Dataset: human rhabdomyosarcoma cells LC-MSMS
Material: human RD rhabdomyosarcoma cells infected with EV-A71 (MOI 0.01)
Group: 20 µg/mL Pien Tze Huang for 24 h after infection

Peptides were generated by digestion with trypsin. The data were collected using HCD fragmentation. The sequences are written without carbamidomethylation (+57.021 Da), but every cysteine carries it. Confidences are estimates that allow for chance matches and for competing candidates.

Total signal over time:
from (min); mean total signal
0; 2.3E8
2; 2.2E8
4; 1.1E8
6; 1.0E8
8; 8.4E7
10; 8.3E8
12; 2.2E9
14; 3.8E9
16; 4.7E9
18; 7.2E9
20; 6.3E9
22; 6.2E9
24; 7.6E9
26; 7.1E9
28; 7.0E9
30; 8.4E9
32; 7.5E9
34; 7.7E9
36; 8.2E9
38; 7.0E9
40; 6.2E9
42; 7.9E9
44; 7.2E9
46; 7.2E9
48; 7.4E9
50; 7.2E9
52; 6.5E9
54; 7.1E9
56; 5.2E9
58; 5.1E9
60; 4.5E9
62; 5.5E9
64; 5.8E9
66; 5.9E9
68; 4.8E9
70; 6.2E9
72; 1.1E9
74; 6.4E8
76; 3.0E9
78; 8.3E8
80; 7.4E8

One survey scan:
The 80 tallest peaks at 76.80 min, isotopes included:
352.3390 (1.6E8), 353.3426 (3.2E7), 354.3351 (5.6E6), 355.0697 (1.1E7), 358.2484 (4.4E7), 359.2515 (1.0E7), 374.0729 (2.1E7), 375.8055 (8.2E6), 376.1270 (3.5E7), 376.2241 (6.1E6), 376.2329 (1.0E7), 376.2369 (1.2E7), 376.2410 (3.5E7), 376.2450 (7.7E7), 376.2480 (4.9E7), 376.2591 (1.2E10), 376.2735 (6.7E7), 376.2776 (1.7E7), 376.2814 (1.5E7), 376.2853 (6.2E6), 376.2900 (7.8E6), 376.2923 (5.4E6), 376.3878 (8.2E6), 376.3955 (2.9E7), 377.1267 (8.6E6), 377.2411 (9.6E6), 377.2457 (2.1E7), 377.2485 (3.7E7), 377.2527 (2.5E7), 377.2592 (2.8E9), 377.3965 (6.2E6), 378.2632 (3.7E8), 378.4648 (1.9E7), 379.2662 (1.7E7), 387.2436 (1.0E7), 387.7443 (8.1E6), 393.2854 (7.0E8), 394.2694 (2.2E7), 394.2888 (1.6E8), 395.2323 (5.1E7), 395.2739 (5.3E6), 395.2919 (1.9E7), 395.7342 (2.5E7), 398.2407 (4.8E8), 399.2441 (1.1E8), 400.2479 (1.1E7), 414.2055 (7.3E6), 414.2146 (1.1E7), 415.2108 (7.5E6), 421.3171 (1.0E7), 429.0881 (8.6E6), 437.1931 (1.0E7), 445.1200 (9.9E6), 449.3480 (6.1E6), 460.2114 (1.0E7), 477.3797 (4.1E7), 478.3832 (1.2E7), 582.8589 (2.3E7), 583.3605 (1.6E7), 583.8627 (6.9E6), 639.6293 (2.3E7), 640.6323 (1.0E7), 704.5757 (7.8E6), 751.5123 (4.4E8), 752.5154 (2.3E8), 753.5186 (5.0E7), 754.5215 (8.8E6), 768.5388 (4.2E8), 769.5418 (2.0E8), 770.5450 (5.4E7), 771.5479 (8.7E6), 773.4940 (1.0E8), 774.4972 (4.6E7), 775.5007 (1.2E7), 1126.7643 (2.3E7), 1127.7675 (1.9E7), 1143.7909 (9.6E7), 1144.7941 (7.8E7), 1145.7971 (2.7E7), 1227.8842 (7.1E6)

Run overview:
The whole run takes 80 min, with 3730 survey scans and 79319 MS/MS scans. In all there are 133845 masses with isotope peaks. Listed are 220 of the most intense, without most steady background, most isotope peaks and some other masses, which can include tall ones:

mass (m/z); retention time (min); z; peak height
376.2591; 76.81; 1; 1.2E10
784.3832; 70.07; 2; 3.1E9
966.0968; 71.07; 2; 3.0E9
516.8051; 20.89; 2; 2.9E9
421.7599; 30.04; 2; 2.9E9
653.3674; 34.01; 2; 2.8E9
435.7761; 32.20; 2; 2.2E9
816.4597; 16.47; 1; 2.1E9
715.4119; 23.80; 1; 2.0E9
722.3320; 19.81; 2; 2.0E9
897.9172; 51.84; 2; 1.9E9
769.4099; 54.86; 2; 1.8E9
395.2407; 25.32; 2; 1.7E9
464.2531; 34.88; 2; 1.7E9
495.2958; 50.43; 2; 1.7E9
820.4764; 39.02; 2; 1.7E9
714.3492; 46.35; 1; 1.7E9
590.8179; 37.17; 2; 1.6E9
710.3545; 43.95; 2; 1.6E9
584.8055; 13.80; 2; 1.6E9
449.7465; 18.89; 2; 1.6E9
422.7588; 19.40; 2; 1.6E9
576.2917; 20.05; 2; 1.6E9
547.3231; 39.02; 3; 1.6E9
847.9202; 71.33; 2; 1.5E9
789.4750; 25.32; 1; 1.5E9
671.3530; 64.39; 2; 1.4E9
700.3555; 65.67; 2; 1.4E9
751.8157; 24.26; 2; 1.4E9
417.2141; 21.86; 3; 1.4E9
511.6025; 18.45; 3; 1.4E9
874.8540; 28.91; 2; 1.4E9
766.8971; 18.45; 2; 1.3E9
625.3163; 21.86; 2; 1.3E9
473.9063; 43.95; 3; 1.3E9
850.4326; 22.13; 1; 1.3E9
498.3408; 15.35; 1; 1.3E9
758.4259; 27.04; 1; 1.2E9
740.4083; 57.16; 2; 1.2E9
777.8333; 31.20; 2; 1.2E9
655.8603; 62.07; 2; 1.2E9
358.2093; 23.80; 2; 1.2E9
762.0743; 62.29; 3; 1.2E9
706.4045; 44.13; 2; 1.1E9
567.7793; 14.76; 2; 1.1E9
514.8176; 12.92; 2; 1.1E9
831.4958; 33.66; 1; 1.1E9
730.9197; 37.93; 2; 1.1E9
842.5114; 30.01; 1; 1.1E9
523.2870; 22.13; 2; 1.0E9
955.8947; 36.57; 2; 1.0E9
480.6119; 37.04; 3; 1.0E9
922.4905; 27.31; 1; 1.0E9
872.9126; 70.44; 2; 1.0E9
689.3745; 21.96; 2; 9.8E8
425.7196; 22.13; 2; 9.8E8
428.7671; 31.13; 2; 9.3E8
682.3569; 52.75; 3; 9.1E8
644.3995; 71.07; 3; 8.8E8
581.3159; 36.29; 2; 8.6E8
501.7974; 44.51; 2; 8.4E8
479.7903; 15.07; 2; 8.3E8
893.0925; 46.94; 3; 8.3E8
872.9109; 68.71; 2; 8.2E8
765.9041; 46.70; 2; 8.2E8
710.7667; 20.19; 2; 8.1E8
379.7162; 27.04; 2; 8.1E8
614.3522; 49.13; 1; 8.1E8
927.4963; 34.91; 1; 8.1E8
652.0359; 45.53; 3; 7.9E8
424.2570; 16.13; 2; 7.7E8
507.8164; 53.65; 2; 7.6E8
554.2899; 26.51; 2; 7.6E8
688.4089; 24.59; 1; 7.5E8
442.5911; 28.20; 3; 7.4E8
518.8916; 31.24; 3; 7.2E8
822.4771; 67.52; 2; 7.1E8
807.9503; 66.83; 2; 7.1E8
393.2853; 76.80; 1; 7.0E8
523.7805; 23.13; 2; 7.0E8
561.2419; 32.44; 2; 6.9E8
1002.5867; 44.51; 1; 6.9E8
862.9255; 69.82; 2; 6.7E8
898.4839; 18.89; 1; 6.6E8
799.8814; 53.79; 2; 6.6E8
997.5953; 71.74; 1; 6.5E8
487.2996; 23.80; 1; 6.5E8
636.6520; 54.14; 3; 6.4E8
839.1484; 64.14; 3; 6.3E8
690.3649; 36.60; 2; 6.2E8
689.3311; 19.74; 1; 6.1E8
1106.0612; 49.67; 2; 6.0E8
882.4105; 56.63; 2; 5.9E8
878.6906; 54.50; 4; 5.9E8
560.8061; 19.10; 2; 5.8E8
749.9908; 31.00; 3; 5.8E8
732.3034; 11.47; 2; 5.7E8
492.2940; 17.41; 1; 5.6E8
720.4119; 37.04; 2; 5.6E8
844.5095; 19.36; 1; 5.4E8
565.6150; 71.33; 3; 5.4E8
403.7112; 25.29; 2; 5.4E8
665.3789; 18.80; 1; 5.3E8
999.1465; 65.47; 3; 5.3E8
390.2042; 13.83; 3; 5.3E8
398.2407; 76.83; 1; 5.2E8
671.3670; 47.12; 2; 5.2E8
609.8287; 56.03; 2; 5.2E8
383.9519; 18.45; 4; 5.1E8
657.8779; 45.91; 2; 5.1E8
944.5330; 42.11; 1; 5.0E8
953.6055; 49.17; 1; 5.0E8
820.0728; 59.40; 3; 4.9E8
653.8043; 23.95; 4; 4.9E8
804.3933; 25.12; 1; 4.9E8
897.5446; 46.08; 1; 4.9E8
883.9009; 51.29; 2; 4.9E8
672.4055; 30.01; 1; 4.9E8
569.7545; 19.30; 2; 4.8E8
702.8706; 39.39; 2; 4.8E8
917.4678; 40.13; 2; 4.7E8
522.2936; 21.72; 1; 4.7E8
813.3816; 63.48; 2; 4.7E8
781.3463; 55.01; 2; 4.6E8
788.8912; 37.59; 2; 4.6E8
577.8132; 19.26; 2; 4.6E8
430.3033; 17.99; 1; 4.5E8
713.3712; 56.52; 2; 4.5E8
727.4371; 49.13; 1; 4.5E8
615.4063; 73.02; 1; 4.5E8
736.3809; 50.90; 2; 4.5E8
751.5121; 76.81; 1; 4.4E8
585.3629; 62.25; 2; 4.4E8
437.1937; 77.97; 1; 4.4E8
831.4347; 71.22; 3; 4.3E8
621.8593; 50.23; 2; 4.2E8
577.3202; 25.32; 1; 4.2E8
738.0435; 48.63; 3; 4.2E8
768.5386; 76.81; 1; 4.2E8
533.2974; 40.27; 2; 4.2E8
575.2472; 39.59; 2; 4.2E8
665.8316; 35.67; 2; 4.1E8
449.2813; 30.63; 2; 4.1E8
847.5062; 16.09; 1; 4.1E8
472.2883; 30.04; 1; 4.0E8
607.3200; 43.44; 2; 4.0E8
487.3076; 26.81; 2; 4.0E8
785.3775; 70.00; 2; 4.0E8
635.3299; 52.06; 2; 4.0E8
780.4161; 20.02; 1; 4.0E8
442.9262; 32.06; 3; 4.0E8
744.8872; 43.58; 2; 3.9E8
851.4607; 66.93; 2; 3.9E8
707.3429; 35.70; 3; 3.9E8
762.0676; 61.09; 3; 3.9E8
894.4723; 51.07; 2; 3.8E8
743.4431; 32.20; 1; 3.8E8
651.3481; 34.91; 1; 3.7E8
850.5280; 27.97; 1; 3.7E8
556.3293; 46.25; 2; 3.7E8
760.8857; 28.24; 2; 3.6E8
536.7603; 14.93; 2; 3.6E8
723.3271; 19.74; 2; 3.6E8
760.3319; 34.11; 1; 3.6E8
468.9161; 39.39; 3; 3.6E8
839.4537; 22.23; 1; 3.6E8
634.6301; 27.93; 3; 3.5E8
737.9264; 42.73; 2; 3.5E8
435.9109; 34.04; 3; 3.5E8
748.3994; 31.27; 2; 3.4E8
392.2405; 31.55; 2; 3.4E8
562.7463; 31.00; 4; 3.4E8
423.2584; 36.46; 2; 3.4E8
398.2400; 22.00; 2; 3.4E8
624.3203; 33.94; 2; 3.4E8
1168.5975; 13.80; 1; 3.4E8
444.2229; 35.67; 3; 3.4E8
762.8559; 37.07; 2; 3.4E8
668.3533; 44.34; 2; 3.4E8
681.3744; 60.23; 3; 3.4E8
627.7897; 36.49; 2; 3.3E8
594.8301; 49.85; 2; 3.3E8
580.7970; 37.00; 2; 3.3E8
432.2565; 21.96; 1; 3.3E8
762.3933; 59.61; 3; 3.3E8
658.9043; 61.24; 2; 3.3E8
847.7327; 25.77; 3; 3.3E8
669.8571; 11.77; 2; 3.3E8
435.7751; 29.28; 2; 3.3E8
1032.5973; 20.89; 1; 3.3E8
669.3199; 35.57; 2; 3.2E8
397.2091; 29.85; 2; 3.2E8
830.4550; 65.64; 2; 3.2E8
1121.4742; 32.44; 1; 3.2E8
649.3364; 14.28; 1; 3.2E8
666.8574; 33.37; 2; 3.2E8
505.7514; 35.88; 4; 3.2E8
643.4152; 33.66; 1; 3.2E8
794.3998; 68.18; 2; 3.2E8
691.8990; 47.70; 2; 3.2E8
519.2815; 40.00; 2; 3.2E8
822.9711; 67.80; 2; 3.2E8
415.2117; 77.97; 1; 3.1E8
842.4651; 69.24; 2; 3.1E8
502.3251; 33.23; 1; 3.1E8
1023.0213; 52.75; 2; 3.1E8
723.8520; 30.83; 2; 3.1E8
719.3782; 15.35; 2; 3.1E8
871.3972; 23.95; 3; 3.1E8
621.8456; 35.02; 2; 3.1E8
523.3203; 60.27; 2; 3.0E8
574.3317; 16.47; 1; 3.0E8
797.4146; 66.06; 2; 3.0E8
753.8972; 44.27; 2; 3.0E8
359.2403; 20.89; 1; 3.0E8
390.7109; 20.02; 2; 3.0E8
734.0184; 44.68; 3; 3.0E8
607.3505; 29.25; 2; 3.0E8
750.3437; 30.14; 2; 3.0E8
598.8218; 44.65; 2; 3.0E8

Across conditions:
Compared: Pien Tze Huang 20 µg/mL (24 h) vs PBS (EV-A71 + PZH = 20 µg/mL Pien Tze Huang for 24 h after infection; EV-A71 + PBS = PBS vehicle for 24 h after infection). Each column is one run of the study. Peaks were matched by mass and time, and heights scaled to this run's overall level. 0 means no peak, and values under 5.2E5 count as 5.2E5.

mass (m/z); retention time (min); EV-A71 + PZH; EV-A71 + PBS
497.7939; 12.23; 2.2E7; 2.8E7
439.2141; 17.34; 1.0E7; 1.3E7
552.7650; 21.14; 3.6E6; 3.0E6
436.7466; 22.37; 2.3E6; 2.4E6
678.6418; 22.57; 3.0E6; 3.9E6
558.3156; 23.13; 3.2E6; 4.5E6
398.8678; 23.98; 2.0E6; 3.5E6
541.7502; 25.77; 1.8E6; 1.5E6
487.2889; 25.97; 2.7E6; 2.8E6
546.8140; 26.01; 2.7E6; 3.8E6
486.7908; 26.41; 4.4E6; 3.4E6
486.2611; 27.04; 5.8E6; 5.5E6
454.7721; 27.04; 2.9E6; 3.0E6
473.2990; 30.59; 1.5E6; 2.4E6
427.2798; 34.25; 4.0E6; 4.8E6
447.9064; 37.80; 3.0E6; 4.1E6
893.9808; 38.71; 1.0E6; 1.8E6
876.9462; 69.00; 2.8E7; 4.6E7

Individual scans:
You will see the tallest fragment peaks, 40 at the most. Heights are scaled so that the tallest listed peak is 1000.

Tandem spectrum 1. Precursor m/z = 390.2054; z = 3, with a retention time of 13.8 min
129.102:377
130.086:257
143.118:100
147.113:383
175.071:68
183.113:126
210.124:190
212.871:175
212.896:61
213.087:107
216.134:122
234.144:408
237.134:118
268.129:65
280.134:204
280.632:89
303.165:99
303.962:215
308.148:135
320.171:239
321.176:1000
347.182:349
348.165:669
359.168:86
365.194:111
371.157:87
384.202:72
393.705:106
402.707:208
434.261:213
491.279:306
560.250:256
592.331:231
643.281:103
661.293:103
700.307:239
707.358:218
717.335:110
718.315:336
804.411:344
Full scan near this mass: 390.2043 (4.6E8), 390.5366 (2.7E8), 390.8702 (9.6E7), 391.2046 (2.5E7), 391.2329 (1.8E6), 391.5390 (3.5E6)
Candidate: QVHPDTGISSK - very strong, 99%
Protein: Histone H2B type 1-H (H2BC9, Q93079) (or a close relative)
Matched peaks:
- y1-H2O, 129.102
- y1-NH3, 130.086
- y1, 147.113
- internal SS, 175.071
- b2-H2O, 210.124
- internal PD, 213.087
- y2-H2O, 216.134
- y2, 234.144
- internal VH, 237.134
- b5-H2O²⁺, 280.134
- y3-H2O, 303.165
- y3, 321.176
- b3-H2O, 347.182
- b3-NH3, 348.165
- b7-H2O²⁺, 359.168
- b3, 365.194
- internal PDTG, 371.157
- p-H2O³⁺, 384.202
- y8-H2O²⁺, 393.705
- y8²⁺, 402.707
- y4, 434.261
- y5, 491.279
- b5-NH3, 560.250
- y6, 592.331
- b6-NH3, 661.293
- y7, 707.358
- b7-H2O, 717.335
- b7-NH3, 718.315
- y8, 804.411

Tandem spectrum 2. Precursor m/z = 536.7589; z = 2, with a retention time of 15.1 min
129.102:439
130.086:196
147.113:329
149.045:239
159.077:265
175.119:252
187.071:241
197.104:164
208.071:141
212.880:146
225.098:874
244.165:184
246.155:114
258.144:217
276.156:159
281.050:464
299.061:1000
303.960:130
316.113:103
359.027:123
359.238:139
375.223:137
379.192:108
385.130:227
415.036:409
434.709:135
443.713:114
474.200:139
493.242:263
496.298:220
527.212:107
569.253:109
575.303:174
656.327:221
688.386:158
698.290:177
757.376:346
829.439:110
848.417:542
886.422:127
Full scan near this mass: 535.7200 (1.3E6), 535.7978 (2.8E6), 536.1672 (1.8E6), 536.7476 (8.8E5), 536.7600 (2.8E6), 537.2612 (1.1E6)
Candidate: SHCIAEVEK - very strong, 99%
Protein: Albumin (ALB, P02769, Bos taurus), a common contaminant
Matched peaks:
- y1-H2O, 129.102
- y1-NH3, 130.086
- y1, 147.113
- a2, 197.104
- b2, 225.098
- y2-H2O, 258.144
- y2, 276.156
- y3, 375.223
- b3, 385.130
- internal CIAE, 474.200
- y8²⁺, 493.242
- b5, 569.253
- y5, 575.303
- y6, 688.386
- b6, 698.290
- y7, 848.417

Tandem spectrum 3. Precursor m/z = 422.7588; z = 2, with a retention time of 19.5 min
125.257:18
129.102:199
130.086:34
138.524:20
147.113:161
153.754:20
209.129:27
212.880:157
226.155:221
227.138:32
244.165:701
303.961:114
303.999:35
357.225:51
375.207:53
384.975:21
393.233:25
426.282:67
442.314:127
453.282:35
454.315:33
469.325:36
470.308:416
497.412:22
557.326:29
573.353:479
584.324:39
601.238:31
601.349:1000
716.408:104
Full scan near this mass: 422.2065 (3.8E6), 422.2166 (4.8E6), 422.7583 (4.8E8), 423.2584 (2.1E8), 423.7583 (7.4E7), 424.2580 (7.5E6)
Candidate: RVTIMPK - strong, 85%; alternatively something else - very weak, 15%
Protein: Histone H3.1 (H3C1, P68431) (or a close relative)
Matched peaks:
- y1-H2O, 129.102
- y1-NH3, 130.086
- y1, 147.113
- y2-H2O, 226.155
- y2-NH3, 227.138
- y2, 244.165
- b3, 357.225
- y3, 375.207
- a4, 442.314
- b4-NH3, 453.282
- b4, 470.308
- a5, 573.353
- b5-NH3, 584.324
- b5, 601.349

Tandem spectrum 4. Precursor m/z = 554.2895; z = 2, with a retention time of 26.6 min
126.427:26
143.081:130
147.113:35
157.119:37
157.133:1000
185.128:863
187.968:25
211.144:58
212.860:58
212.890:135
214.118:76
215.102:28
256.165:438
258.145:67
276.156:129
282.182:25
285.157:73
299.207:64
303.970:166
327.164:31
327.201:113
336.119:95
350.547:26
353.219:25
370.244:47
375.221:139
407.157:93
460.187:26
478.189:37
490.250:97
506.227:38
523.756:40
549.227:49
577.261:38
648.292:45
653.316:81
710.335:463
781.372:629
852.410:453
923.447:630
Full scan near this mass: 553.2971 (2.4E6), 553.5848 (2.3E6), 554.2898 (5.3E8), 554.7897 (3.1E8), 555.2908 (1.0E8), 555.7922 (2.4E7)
Candidate: ALAAAGYDVEK - very strong, 99%
Protein: Histone H1.2 (H1-2, P16403) (or a close relative)
Matched peaks:
- internal AA, 143.081
- y1, 147.113
- a2, 157.133
- b2, 185.128
- internal AAA, 214.118
- internal DV, 215.102
- b3, 256.165
- y2-H2O, 258.145
- y2, 276.156
- a4, 299.207
- y5²⁺, 327.164
- b4, 327.201
- internal GYD, 336.119
- y3, 375.221
- internal AGYD, 407.157
- y4, 490.250
- y5, 653.316
- y6, 710.335
- y7, 781.372
- y8, 852.410
- y9, 923.447

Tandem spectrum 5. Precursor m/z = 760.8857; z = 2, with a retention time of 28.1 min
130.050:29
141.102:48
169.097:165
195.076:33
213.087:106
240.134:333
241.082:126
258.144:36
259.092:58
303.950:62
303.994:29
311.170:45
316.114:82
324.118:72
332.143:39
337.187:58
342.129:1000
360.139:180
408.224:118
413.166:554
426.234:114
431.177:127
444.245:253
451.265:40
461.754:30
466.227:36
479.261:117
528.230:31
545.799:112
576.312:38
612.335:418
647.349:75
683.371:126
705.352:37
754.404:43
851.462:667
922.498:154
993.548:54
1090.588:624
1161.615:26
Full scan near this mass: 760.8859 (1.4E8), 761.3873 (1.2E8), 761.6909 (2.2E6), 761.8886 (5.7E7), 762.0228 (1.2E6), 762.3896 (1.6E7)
Candidate: (ac)-SETAPAAPAAPAPAEK - strong, 90%
Protein: Histone H1.4 (H1-4, P10412)
Matched peaks:
- b1, 130.050
- internal AP-CO, 141.102
- internal AP, 169.097
- internal APA, 240.134
- b2-H2O, 241.082
- y2-H2O, 258.144
- b2, 259.092
- internal APAA, 311.170
- a3, 332.143
- internal PAAP, 337.187
- b3-H2O, 342.129
- b3, 360.139
- internal PAAPA, 408.224
- b4-H2O, 413.166
- y9²⁺, 426.234
- b4, 431.177
- y4, 444.245
- y10²⁺, 461.754
- internal PAPAE, 466.227
- internal PAAPAA, 479.261
- b5, 528.230
- y12²⁺, 545.799
- y6, 612.335
- y7, 683.371
- y8, 754.404
- y9, 851.462
- y10, 922.498
- y12, 1090.588
- y13, 1161.615

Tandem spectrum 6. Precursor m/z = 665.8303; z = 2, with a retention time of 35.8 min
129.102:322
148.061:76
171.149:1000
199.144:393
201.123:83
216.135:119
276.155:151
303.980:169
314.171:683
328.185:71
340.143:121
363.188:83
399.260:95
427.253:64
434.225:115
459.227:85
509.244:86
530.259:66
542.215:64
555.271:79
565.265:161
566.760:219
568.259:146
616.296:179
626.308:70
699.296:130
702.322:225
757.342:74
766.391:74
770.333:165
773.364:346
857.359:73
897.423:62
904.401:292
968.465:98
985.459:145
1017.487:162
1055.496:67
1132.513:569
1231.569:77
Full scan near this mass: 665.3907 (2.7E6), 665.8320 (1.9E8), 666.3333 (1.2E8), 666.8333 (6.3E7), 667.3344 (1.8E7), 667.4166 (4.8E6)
Candidate: VVDLMAHMASKE - very strong, 99%
Protein: Glyceraldehyde-3-phosphate dehydrogenase (GAPDH, P04406)
Matched peaks:
- y1, 148.061
- a2, 171.149
- b2, 199.144
- internal SK, 216.135
- y2, 276.155
- b3, 314.171
- internal VDL, 328.185
- internal MAH, 340.143
- y3, 363.188
- a4, 399.260
- b4, 427.253
- y4, 434.225
- internal VDLM, 459.227
- y9²⁺, 509.244
- y5, 565.265
- y10²⁺, 566.760
- y11²⁺, 616.296
- y6, 702.322
- b7, 766.391
- y7, 773.364
- b8, 897.423
- y8, 904.401
- b9, 968.465
- y9, 1017.487
- b10, 1055.496
- y10, 1132.513
- y11, 1231.569

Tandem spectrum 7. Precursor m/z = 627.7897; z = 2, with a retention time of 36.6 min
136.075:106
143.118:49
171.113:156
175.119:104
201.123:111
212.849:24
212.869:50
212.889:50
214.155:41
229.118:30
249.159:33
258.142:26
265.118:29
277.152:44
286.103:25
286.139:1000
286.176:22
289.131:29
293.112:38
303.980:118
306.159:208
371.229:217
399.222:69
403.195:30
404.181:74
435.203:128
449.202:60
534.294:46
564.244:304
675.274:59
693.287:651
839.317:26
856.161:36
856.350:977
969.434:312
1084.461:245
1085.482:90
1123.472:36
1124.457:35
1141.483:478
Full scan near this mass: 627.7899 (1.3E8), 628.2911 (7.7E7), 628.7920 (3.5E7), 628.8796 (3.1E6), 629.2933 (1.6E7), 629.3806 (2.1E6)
Candidate: LGDLYEEEMR - very strong, 99%
Protein: Vimentin (VIM, P08670)
Matched peaks:
- Imm-Y, 136.075
- a2, 143.118
- b2, 171.113
- y1, 175.119
- internal DL-CO, 201.123
- internal DL, 229.118
- internal LY-CO, 249.159
- a3, 258.142
- internal YE-CO, 265.118
- internal LY, 277.152
- b3, 286.139
- y2-NH3, 289.131
- internal YE, 293.112
- y2, 306.159
- a4, 371.229
- b4, 399.222
- y3, 435.203
- internal GDLY, 449.202
- y4, 564.244
- y5-H2O, 675.274
- y5, 693.287
- y6-NH3, 839.317
- y6, 856.350
- y7, 969.434
- y8, 1084.461
- y9-H2O, 1123.472
- y9-NH3, 1124.457
- y9, 1141.483

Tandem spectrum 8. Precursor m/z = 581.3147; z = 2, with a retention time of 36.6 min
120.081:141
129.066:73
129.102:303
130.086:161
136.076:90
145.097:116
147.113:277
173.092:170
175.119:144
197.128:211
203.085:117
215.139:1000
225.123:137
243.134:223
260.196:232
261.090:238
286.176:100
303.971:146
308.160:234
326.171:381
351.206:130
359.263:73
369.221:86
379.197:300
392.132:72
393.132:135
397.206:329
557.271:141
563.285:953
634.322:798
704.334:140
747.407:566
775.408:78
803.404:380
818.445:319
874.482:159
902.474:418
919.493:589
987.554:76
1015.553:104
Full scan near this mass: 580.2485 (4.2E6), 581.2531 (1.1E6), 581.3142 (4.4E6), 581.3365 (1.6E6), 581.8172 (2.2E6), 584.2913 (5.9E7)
Candidate: EITALAPSTMK - very strong, 99%
Protein: Actin, cytoplasmic 2 (ACTG1, P63261) (or a close relative)
Matched peaks:
- y1-H2O, 129.102
- y1-NH3, 130.086
- internal TA-CO, 145.097
- y1, 147.113
- internal TA, 173.092
- a2, 215.139
- b2-H2O, 225.123
- b2, 243.134
- internal ITA, 286.176
- b3-H2O, 326.171
- y3, 379.197
- b4-H2O, 397.206
- y5, 563.285
- y6, 634.322
- y7, 747.407
- y8, 818.445
- y9, 919.493
- y10-NH3, 1015.553

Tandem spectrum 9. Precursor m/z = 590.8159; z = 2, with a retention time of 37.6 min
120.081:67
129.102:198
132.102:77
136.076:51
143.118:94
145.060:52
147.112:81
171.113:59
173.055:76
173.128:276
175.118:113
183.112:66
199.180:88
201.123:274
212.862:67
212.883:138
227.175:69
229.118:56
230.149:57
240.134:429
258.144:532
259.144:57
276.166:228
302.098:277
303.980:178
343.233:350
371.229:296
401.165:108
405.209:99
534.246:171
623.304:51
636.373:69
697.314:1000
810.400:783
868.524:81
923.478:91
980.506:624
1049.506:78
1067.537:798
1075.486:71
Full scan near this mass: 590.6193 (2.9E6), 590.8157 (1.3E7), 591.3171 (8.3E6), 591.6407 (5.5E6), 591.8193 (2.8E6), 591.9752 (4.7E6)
Candidate: ISGLIYEETR - very strong, 99%
Protein: Histone H4 (H4C1, P62805)
Matched peaks:
- Imm-Y, 136.076
- internal GL-CO, 143.118
- internal SG, 145.060
- internal GL, 171.113
- a2, 173.128
- y1, 175.118
- b2-H2O, 183.112
- internal LI-CO, 199.180
- b2, 201.123
- internal LI, 227.175
- a3, 230.149
- b3-H2O, 240.134
- b3, 258.144
- y2, 276.166
- a4, 343.233
- b4, 371.229
- y3, 405.209
- y4, 534.246
- y5, 697.314
- y6, 810.400
- y7, 923.478
- y8, 980.506
- y9, 1067.537

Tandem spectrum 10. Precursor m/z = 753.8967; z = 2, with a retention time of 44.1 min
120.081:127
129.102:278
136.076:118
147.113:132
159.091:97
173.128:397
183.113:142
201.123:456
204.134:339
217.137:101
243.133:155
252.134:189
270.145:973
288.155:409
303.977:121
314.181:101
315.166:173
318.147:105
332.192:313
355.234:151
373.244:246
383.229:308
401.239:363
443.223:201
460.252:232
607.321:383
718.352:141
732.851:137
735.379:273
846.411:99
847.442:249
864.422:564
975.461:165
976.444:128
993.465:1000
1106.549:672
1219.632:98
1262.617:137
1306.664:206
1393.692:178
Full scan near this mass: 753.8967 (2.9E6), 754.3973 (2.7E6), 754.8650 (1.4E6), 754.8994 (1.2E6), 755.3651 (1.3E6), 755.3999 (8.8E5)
Candidate: ISSLLEEQFQQGK - very strong, 99%
Protein: Small ribosomal subunit protein eS8 (RPS8, P62241)
Matched peaks:
- Imm-F, 120.081
- y1-H2O, 129.102
- y1, 147.113
- a2, 173.128
- b2-H2O, 183.113
- b2, 201.123
- y2, 204.134
- internal LE, 243.133
- b3-H2O, 270.145
- b3, 288.155
- y3-H2O, 314.181
- y3-NH3, 315.166
- y3, 332.192
- a4, 373.244
- b4-H2O, 383.229
- b4, 401.239
- y4-NH3, 443.223
- y4, 460.252
- y5, 607.321
- y6-NH3, 718.352
- y6, 735.379
- y7-H2O, 846.411
- y7, 864.422
- y8-H2O, 975.461
- y8-NH3, 976.444
- y8, 993.465
- y9, 1106.549
- y10, 1219.632
- y11, 1306.664
- y12, 1393.692

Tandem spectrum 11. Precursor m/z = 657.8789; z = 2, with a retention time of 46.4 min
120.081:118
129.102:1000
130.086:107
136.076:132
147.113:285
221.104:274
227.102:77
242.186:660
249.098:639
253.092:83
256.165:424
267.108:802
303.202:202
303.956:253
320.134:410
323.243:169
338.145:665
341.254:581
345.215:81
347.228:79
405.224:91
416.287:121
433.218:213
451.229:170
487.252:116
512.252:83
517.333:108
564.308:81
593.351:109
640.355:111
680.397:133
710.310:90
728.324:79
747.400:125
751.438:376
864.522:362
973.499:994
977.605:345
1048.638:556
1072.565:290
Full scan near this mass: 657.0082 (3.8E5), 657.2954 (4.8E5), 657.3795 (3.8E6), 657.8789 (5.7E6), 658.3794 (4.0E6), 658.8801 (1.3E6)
Candidate: EHALLAYTLGVK - very strong, 99%
Protein: Elongation factor 1-alpha 1 (EEF1A1, P68104) (or a close relative)
Matched peaks:
- y1-H2O, 129.102
- y1-NH3, 130.086
- Imm-Y, 136.076
- y1, 147.113
- b2-H2O, 249.098
- b2, 267.108
- y3, 303.202
- b3-H2O, 320.134
- b3, 338.145
- y4, 416.287
- b4-H2O, 433.218
- b4, 451.229
- y5, 517.333
- b5, 564.308
- y11²⁺, 593.351
- y6, 680.397
- y7, 751.438
- y8, 864.522
- y9, 977.605
- y10, 1048.638

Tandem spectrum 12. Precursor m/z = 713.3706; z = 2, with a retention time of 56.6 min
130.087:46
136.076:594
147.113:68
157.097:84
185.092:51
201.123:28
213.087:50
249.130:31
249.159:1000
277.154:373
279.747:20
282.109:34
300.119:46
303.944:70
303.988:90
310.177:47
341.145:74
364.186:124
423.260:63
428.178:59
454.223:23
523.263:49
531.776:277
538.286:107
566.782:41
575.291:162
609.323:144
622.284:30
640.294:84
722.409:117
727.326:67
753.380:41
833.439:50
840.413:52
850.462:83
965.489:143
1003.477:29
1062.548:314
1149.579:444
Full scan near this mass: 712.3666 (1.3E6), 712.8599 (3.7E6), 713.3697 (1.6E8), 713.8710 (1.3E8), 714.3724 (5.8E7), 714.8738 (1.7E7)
Candidate: YISPDQLADLYK - very strong, 99%
Protein: Alpha-enolase (ENO1, P06733)
Matched peaks:
- y1-NH3, 130.087
- Imm-Y, 136.076
- y1, 147.113
- internal SP-CO, 157.097
- internal SP, 185.092
- internal IS, 201.123
- internal PD, 213.087
- a2, 249.159
- b2, 277.154
- internal SPD-H2O, 282.109
- internal SPD, 300.119
- y2, 310.177
- internal PDQ, 341.145
- b3, 364.186
- y3, 423.260
- internal SPDQ, 428.178
- y9-NH3²⁺, 523.263
- y9²⁺, 531.776
- y4, 538.286
- y10-NH3²⁺, 566.782
- y10²⁺, 575.291
- y5, 609.323
- internal PDQLAD, 640.294
- y6, 722.409
- y7-NH3, 833.439
- y7, 850.462
- y8, 965.489
- b9, 1003.477
- y9, 1062.548
- y10, 1149.579

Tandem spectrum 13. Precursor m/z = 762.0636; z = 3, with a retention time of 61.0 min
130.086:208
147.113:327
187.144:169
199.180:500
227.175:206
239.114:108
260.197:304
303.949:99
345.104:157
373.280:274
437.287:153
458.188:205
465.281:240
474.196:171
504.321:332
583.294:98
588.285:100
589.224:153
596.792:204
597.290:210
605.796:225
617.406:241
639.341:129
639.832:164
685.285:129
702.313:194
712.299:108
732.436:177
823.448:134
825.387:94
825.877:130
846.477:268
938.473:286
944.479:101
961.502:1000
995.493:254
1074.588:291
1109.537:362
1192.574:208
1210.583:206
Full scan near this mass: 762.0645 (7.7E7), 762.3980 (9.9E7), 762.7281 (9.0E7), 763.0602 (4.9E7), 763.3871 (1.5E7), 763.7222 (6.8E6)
Candidate: IITHPNFN(deam)GNTLDNDIMLIK - very strong, 98%
Protein: Trypsin (P00761, Sus scrofa), a common contaminant
Matched peaks:
- y1-NH3, 130.086
- y1, 147.113
- y3²⁺, 187.144
- a2, 199.180
- b2, 227.175
- internal TH, 239.114
- y2, 260.197
- internal DND, 345.104
- y3, 373.280
- a4, 437.287
- internal LDND, 458.188
- b4, 465.281
- internal PNFN(deam), 474.196
- y4, 504.321
- b11-H2O²⁺, 596.792
- b11-H2O²⁺ 13C, 597.290
- b11²⁺, 605.796
- y5, 617.406
- y6, 732.436
- b7, 823.448
- b15-H2O²⁺, 825.387
- b15-NH3²⁺, 825.877
- y7, 846.477
- b8, 938.473
- y8-NH3, 944.479
- y8, 961.502
- b9, 995.493
- y9, 1074.588
- b10, 1109.537
- b11-H2O, 1192.574
- b11, 1210.583

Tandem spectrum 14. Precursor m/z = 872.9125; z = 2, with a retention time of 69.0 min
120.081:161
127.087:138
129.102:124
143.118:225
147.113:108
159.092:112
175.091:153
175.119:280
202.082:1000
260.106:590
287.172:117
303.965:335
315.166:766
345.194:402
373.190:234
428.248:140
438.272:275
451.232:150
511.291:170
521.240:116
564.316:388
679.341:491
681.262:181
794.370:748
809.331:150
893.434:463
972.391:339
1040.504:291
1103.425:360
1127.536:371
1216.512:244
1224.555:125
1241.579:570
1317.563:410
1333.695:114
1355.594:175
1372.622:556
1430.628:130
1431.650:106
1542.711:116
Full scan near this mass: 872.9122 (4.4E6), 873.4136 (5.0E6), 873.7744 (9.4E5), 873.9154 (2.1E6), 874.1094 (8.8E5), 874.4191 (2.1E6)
Candidate: SNILTLMYQCMQDK - very strong, 99%
Protein: Transportin-1 (TNPO1, Q92973)
Matched peaks:
- y1-H2O, 129.102
- y1, 147.113
- b2, 202.082
- a3, 287.172
- b3, 315.166
- b4, 428.248
- b5-H2O, 511.291
- y4, 521.240
- y5, 681.262
- y6, 809.331
- y7, 972.391
- y8, 1103.425
- y9, 1216.512
- b10, 1224.555
- y10, 1317.563
- b11, 1355.594
- y11, 1430.628

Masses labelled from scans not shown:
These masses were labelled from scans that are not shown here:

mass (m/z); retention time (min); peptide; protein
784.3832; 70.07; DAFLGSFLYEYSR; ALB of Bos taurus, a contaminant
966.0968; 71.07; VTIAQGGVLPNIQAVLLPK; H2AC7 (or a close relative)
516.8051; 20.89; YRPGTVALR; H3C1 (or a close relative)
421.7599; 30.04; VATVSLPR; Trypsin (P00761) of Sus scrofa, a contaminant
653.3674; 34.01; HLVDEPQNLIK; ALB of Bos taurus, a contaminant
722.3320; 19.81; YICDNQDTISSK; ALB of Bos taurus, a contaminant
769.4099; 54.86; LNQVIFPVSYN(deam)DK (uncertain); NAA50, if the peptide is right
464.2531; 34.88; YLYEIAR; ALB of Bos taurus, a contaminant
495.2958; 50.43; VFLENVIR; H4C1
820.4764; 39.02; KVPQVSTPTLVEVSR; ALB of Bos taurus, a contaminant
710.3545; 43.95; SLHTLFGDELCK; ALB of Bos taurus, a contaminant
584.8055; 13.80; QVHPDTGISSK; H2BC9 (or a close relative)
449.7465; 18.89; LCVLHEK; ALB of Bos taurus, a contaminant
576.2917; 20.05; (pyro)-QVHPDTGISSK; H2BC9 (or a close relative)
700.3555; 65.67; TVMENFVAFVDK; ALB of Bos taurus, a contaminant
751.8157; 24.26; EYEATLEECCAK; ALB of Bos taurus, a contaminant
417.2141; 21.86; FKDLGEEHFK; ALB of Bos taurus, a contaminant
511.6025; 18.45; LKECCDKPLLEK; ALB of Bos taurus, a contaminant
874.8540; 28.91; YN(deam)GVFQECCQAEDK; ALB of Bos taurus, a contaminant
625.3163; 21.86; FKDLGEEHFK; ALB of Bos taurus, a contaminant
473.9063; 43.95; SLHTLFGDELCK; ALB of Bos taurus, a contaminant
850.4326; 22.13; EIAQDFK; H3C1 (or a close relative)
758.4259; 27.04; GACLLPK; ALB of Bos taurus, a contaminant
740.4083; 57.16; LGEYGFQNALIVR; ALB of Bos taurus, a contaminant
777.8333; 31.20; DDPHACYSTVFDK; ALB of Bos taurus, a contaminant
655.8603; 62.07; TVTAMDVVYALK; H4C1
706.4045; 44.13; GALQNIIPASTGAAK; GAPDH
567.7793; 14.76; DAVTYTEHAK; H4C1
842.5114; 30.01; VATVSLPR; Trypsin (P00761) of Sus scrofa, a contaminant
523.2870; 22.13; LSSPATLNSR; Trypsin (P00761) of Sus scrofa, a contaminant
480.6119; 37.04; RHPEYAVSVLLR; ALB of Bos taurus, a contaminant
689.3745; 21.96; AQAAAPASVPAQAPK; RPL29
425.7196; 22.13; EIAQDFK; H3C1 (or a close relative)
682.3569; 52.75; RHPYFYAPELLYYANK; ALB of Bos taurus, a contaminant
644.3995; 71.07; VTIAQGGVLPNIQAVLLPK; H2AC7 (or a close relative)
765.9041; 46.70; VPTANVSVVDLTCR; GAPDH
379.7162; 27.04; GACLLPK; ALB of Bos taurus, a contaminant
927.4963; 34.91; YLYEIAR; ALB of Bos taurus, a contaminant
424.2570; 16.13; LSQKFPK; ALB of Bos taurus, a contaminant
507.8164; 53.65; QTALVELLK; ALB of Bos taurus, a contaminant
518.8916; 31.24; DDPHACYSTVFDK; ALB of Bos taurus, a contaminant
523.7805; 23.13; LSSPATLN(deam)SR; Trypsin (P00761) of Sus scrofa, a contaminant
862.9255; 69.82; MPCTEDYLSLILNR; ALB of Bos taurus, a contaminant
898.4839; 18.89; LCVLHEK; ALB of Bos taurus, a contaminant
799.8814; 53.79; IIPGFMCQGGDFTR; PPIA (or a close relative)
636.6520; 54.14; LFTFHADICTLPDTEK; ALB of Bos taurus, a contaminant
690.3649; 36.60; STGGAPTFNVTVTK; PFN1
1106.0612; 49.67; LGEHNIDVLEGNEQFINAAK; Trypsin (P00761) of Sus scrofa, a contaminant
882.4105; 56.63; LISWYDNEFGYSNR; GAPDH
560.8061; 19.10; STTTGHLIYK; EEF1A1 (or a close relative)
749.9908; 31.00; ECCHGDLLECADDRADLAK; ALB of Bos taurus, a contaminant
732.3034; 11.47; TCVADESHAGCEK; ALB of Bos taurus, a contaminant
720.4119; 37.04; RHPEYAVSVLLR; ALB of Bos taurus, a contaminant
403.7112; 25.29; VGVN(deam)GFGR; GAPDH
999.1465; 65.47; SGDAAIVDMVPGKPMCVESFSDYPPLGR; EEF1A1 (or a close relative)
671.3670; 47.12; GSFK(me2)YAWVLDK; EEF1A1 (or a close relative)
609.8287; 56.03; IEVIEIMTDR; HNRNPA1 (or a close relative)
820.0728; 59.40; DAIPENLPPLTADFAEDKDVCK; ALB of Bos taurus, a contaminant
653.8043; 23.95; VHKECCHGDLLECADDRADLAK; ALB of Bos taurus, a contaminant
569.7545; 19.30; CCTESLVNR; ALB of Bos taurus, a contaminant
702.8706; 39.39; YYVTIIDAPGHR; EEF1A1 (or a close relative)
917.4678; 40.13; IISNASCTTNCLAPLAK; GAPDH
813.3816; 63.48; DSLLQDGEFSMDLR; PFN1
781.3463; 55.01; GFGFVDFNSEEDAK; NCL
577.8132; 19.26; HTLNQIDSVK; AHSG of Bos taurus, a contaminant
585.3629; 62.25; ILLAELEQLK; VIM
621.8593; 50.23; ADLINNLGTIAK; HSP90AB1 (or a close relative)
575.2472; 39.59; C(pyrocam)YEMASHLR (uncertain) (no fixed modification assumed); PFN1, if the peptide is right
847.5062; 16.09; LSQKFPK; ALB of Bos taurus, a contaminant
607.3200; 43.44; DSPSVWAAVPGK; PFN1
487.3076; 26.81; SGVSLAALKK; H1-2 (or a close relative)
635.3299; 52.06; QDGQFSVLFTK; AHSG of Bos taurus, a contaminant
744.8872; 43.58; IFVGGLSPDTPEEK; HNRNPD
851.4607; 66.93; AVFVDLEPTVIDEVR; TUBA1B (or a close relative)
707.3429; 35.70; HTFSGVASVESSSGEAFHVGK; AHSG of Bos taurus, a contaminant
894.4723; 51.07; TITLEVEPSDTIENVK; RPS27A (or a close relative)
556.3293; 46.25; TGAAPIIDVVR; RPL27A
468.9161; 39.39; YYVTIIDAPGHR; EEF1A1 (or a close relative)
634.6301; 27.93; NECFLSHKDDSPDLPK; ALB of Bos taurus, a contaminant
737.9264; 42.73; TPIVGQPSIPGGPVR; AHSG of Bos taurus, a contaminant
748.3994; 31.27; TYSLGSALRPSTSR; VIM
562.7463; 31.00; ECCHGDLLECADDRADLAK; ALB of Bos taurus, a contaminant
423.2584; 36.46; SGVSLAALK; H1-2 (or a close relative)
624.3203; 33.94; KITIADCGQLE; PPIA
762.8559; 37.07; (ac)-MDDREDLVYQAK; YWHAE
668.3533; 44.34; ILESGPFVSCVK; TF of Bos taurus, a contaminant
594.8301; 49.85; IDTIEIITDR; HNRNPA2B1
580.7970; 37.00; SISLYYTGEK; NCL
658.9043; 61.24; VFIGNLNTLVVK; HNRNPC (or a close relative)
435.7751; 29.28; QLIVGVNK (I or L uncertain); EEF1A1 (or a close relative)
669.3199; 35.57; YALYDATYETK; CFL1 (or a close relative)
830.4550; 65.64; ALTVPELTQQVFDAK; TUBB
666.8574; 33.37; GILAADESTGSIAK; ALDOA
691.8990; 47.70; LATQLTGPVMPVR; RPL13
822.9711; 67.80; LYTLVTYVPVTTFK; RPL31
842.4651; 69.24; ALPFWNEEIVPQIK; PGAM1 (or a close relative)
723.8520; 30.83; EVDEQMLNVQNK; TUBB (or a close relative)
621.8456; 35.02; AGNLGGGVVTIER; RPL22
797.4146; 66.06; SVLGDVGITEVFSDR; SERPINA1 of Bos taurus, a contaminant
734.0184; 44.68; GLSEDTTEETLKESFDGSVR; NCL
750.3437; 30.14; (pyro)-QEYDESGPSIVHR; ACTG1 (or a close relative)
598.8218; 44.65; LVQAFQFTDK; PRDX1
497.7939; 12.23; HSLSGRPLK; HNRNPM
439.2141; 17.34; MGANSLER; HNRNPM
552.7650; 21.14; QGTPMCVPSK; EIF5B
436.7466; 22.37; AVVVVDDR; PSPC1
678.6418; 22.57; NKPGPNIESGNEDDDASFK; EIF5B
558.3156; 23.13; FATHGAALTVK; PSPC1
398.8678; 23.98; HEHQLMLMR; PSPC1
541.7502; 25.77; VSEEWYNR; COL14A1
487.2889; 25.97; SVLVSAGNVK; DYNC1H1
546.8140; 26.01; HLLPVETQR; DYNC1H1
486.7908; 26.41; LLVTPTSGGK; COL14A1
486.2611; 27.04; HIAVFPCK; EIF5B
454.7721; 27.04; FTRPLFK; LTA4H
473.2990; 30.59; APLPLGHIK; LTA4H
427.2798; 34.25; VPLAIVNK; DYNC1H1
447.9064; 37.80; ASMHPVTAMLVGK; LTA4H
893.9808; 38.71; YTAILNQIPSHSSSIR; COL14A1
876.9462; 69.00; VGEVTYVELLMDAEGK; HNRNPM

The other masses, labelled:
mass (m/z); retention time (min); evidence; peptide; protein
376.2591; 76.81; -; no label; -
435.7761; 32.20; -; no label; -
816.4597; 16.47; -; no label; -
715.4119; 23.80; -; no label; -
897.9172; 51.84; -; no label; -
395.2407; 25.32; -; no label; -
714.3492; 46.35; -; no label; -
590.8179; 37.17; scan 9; ISGLIYEETR; H4C1
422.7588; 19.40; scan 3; RVTIMPK; H3C1 (or a close relative)
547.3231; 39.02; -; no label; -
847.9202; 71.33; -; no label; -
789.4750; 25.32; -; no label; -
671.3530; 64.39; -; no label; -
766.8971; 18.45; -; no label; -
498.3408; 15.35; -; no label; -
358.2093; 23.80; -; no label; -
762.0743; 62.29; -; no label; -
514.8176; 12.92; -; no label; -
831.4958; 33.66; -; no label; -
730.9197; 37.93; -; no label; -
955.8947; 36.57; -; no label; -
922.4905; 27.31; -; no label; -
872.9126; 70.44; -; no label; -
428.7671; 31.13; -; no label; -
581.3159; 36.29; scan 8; EITALAPSTMK; ACTG1 (or a close relative)
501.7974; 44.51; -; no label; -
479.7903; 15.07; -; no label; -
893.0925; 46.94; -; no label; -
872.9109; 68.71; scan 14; SNILTLMYQCMQDK; TNPO1
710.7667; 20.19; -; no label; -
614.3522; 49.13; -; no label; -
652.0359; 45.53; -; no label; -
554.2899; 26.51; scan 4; ALAAAGYDVEK; H1-2 (or a close relative)
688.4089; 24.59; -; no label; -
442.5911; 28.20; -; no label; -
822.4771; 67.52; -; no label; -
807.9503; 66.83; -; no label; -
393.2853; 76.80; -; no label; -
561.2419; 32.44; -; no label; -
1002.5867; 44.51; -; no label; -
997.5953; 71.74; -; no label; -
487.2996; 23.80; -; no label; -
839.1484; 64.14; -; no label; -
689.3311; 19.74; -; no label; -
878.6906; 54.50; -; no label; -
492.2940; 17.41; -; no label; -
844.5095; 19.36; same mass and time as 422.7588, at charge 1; RVTIMPK; H3C1 (or a close relative)
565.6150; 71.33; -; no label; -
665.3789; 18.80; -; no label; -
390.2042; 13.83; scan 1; QVHPDTGISSK; H2BC9 (or a close relative)
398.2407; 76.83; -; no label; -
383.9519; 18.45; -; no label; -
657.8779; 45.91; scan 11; EHALLAYTLGVK; EEF1A1 (or a close relative)
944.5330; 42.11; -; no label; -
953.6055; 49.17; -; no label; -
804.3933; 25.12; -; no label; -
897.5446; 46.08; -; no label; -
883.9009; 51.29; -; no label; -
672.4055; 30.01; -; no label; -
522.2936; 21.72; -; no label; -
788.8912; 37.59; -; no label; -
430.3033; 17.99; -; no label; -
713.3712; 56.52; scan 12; YISPDQLADLYK; ENO1
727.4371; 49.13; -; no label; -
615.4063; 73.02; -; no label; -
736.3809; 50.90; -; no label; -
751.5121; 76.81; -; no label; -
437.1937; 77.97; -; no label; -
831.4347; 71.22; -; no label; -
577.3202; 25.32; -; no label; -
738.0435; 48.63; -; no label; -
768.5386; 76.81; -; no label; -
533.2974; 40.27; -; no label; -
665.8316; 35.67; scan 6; VVDLMAHMASKE; GAPDH
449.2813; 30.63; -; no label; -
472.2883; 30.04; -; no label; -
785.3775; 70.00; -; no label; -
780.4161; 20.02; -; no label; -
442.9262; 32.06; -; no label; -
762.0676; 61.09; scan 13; IITHPNFN(deam)GNTLDNDIMLIK; Trypsin (P00761) of Sus scrofa, a contaminant
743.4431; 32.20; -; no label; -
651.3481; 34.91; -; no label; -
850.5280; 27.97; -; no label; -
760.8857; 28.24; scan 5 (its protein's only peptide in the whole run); (ac)-SETAPAAPAAPAPAEK; H1-4 (rests on one peptide)
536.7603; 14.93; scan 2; SHCIAEVEK; ALB of Bos taurus, a contaminant
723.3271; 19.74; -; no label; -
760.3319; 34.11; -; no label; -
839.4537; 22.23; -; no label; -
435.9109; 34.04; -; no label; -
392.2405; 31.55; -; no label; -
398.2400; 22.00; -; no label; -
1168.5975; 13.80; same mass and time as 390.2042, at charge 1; QVHPDTGISSK; H2BC9 (or a close relative)
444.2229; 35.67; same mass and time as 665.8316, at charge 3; VVDLMAHMASKE; GAPDH
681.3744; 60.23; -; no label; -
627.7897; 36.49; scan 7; LGDLYEEEMR; VIM
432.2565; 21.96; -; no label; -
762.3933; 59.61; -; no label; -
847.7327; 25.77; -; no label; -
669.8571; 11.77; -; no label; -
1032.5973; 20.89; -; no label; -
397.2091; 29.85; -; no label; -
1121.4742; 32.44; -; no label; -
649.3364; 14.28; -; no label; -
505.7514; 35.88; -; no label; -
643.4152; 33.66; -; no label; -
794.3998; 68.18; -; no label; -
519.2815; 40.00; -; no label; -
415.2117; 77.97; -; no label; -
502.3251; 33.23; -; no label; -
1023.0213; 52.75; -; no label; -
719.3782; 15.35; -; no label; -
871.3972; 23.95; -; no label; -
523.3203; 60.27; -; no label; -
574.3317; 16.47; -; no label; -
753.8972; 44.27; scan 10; ISSLLEEQFQQGK; RPS8
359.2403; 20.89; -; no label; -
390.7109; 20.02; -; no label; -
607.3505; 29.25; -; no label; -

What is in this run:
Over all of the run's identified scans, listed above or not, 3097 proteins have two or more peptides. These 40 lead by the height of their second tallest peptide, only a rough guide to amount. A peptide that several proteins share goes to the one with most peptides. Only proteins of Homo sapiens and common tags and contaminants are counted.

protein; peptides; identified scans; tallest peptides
Albumin (ALB, P02769, Bos taurus), a common contaminant; 169; 583; 3.1E9 2.8E9 2.5E9
Histone H2A type 1-D (H2AC7, P20671) (or a close relative); 22; 80; 3.0E9 2.8E9 2.2E9
Trypsin (P00761, Sus scrofa), a common contaminant; 25; 103; 2.9E9 2.0E9 1.0E9
Histone H2B type 1-H (H2BC9, Q93079) (or a close relative); 21; 89; 3.6E9 2.0E9 1.6E9
Histone H4 (H4C1, P62805); 24; 91; 1.7E9 1.6E9 1.6E9
Histone H3.1 (H3C1, P68431); 14; 28; 2.9E9 1.6E9 1.6E9
Glyceraldehyde-3-phosphate dehydrogenase (GAPDH, P04406); 64; 230; 1.1E9 8.2E8 5.9E8
Histone H1.2 (H1-2, P16403); 18; 33; 7.8E8 7.6E8 4.2E8
Actin, cytoplasmic 2 (ACTG1, P63261); 53; 149; 8.6E8 7.1E8 4.7E8
Elongation factor 1-alpha 1 (EEF1A1, P68104) (or a close relative); 70; 161; 1.1E9 6.7E8 5.8E8
Profilin-1 (PFN1, P07737); 23; 72; 6.2E8 4.7E8 4.2E8
Vimentin (VIM, P08670); 64; 165; 4.4E8 4.4E8 3.4E8
Heat shock protein HSP 90-beta (HSP90AB1, P08238); 82; 164; 8.4E8 4.2E8 2.8E8
Alpha-2-HS-glycoprotein (AHSG, P12763, Bos taurus), a common contaminant; 32; 77; 4.6E8 4.0E8 3.9E8
Tubulin alpha-1B chain (TUBA1B, P68363) (or a close relative); 34; 101; 3.9E8 3.9E8 2.4E8
Peptidyl-prolyl cis-trans isomerase A (PPIA, P62937); 22; 65; 6.6E8 3.4E8 2.7E8
Nucleolin (NCL, P19338); 63; 125; 4.6E8 3.3E8 3.0E8
14-3-3 protein epsilon (YWHAE, P62258); 28; 69; 3.4E8 3.3E8 2.0E8
Tubulin beta chain (TUBB, P07437); 43; 140; 3.2E8 3.1E8 2.2E8
Alpha-enolase (ENO1, P06733); 47; 115; 4.5E8 2.7E8 2.7E8
Cofilin-1 (CFL1, P23528); 28; 50; 3.2E8 2.7E8 2.2E8
Alpha-1-antiproteinase (SERPINA1, P34955, Bos taurus), a common contaminant; 27; 53; 3.0E8 2.6E8 2.2E8
Serotransferrin (TF, Q29443, Bos taurus), a common contaminant; 98; 214; 3.4E8 2.5E8 2.4E8
Heterogeneous nuclear ribonucleoprotein A1 (HNRNPA1, P09651); 58; 123; 5.2E8 2.5E8 2.3E8
60 kDa heat shock protein, mitochondrial (HSPD1, P10809); 56; 123; 2.7E8 2.5E8 1.7E8
Large ribosomal subunit protein eL18 (RPL18, Q07020); 14; 23; 3.0E8 2.5E8 1.7E8
Heterogeneous nuclear ribonucleoproteins A2/B1 (HNRNPA2B1, P22626); 36; 88; 3.3E8 2.4E8 2.1E8
Heterogeneous nuclear ribonucleoproteins C1/C2 (HNRNPC, P07910); 25; 78; 3.3E8 2.4E8 2.3E8
Large ribosomal subunit protein eL8 (RPL7A, P62424); 22; 55; 2.5E8 2.4E8 1.7E8
Small ribosomal subunit protein eS8 (RPS8, P62241); 16; 30; 3.0E8 2.4E8 1.1E8
Small ribosomal subunit protein eS25 (RPS25, P62851); 8; 18; 2.6E8 2.4E8 3.3E7
Triosephosphate isomerase (TPI1, P60174); 34; 73; 3.3E8 2.3E8 1.7E8
Nucleoside diphosphate kinase B (NME2, P22392); 26; 46; 2.8E8 2.3E8 2.2E8
Heat shock cognate 71 kDa protein (HSPA8, P11142); 53; 116; 2.5E8 2.2E8 2.2E8
GTP-binding nuclear protein Ran (RAN, P62826); 25; 35; 2.3E8 2.1E8 1.7E8
Peptidyl-prolyl cis-trans isomerase B (PPIB, P23284); 23; 50; 2.2E8 2.0E8 1.5E8
Peroxiredoxin-1 (PRDX1, Q06830); 23; 46; 3.0E8 2.0E8 1.6E8
Large ribosomal subunit protein uL14 (RPL23, P62829); 14; 34; 1.9E8 1.9E8 8.4E7
Small ribosomal subunit protein eS19 (RPS19, P39019); 21; 30; 2.2E8 1.9E8 9.7E7
Histone H1.5 (H1-5, P16401); 11; 22; 2.3E8 1.9E8 1.8E8

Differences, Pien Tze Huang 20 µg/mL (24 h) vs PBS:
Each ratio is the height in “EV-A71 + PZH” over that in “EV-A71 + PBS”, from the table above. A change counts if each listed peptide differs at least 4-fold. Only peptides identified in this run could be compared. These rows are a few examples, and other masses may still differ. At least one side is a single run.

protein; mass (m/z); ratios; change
Collagen alpha-1(XIV) chain (COL14A1, Q05707); 486.7908, 541.7502, 893.9808; 1.3, 1.2, 0.56; no clear difference
Eukaryotic translation initiation factor 5B (EIF5B, O60841); 486.2611, 552.7650, 678.6418; 1.1, 1.2, 0.77; no clear difference
Cytoplasmic dynein 1 heavy chain 1 (DYNC1H1, Q14204); 427.2798, 487.2889, 546.8140; 0.83, 0.96, 0.71; no clear difference
Heterogeneous nuclear ribonucleoprotein M (HNRNPM, P52272); 876.9462, 497.7939, 439.2141; 0.61, 0.79, 0.77; no clear difference
Leukotriene A-4 hydrolase (LTA4H, P09960); 447.9064, 454.7721, 473.2990; 0.73, 0.97, 0.62; no clear difference
Paraspeckle component 1 (PSPC1, Q8WXF1); 558.3156, 436.7466, 398.8678; 0.71, 0.96, 0.57; no clear difference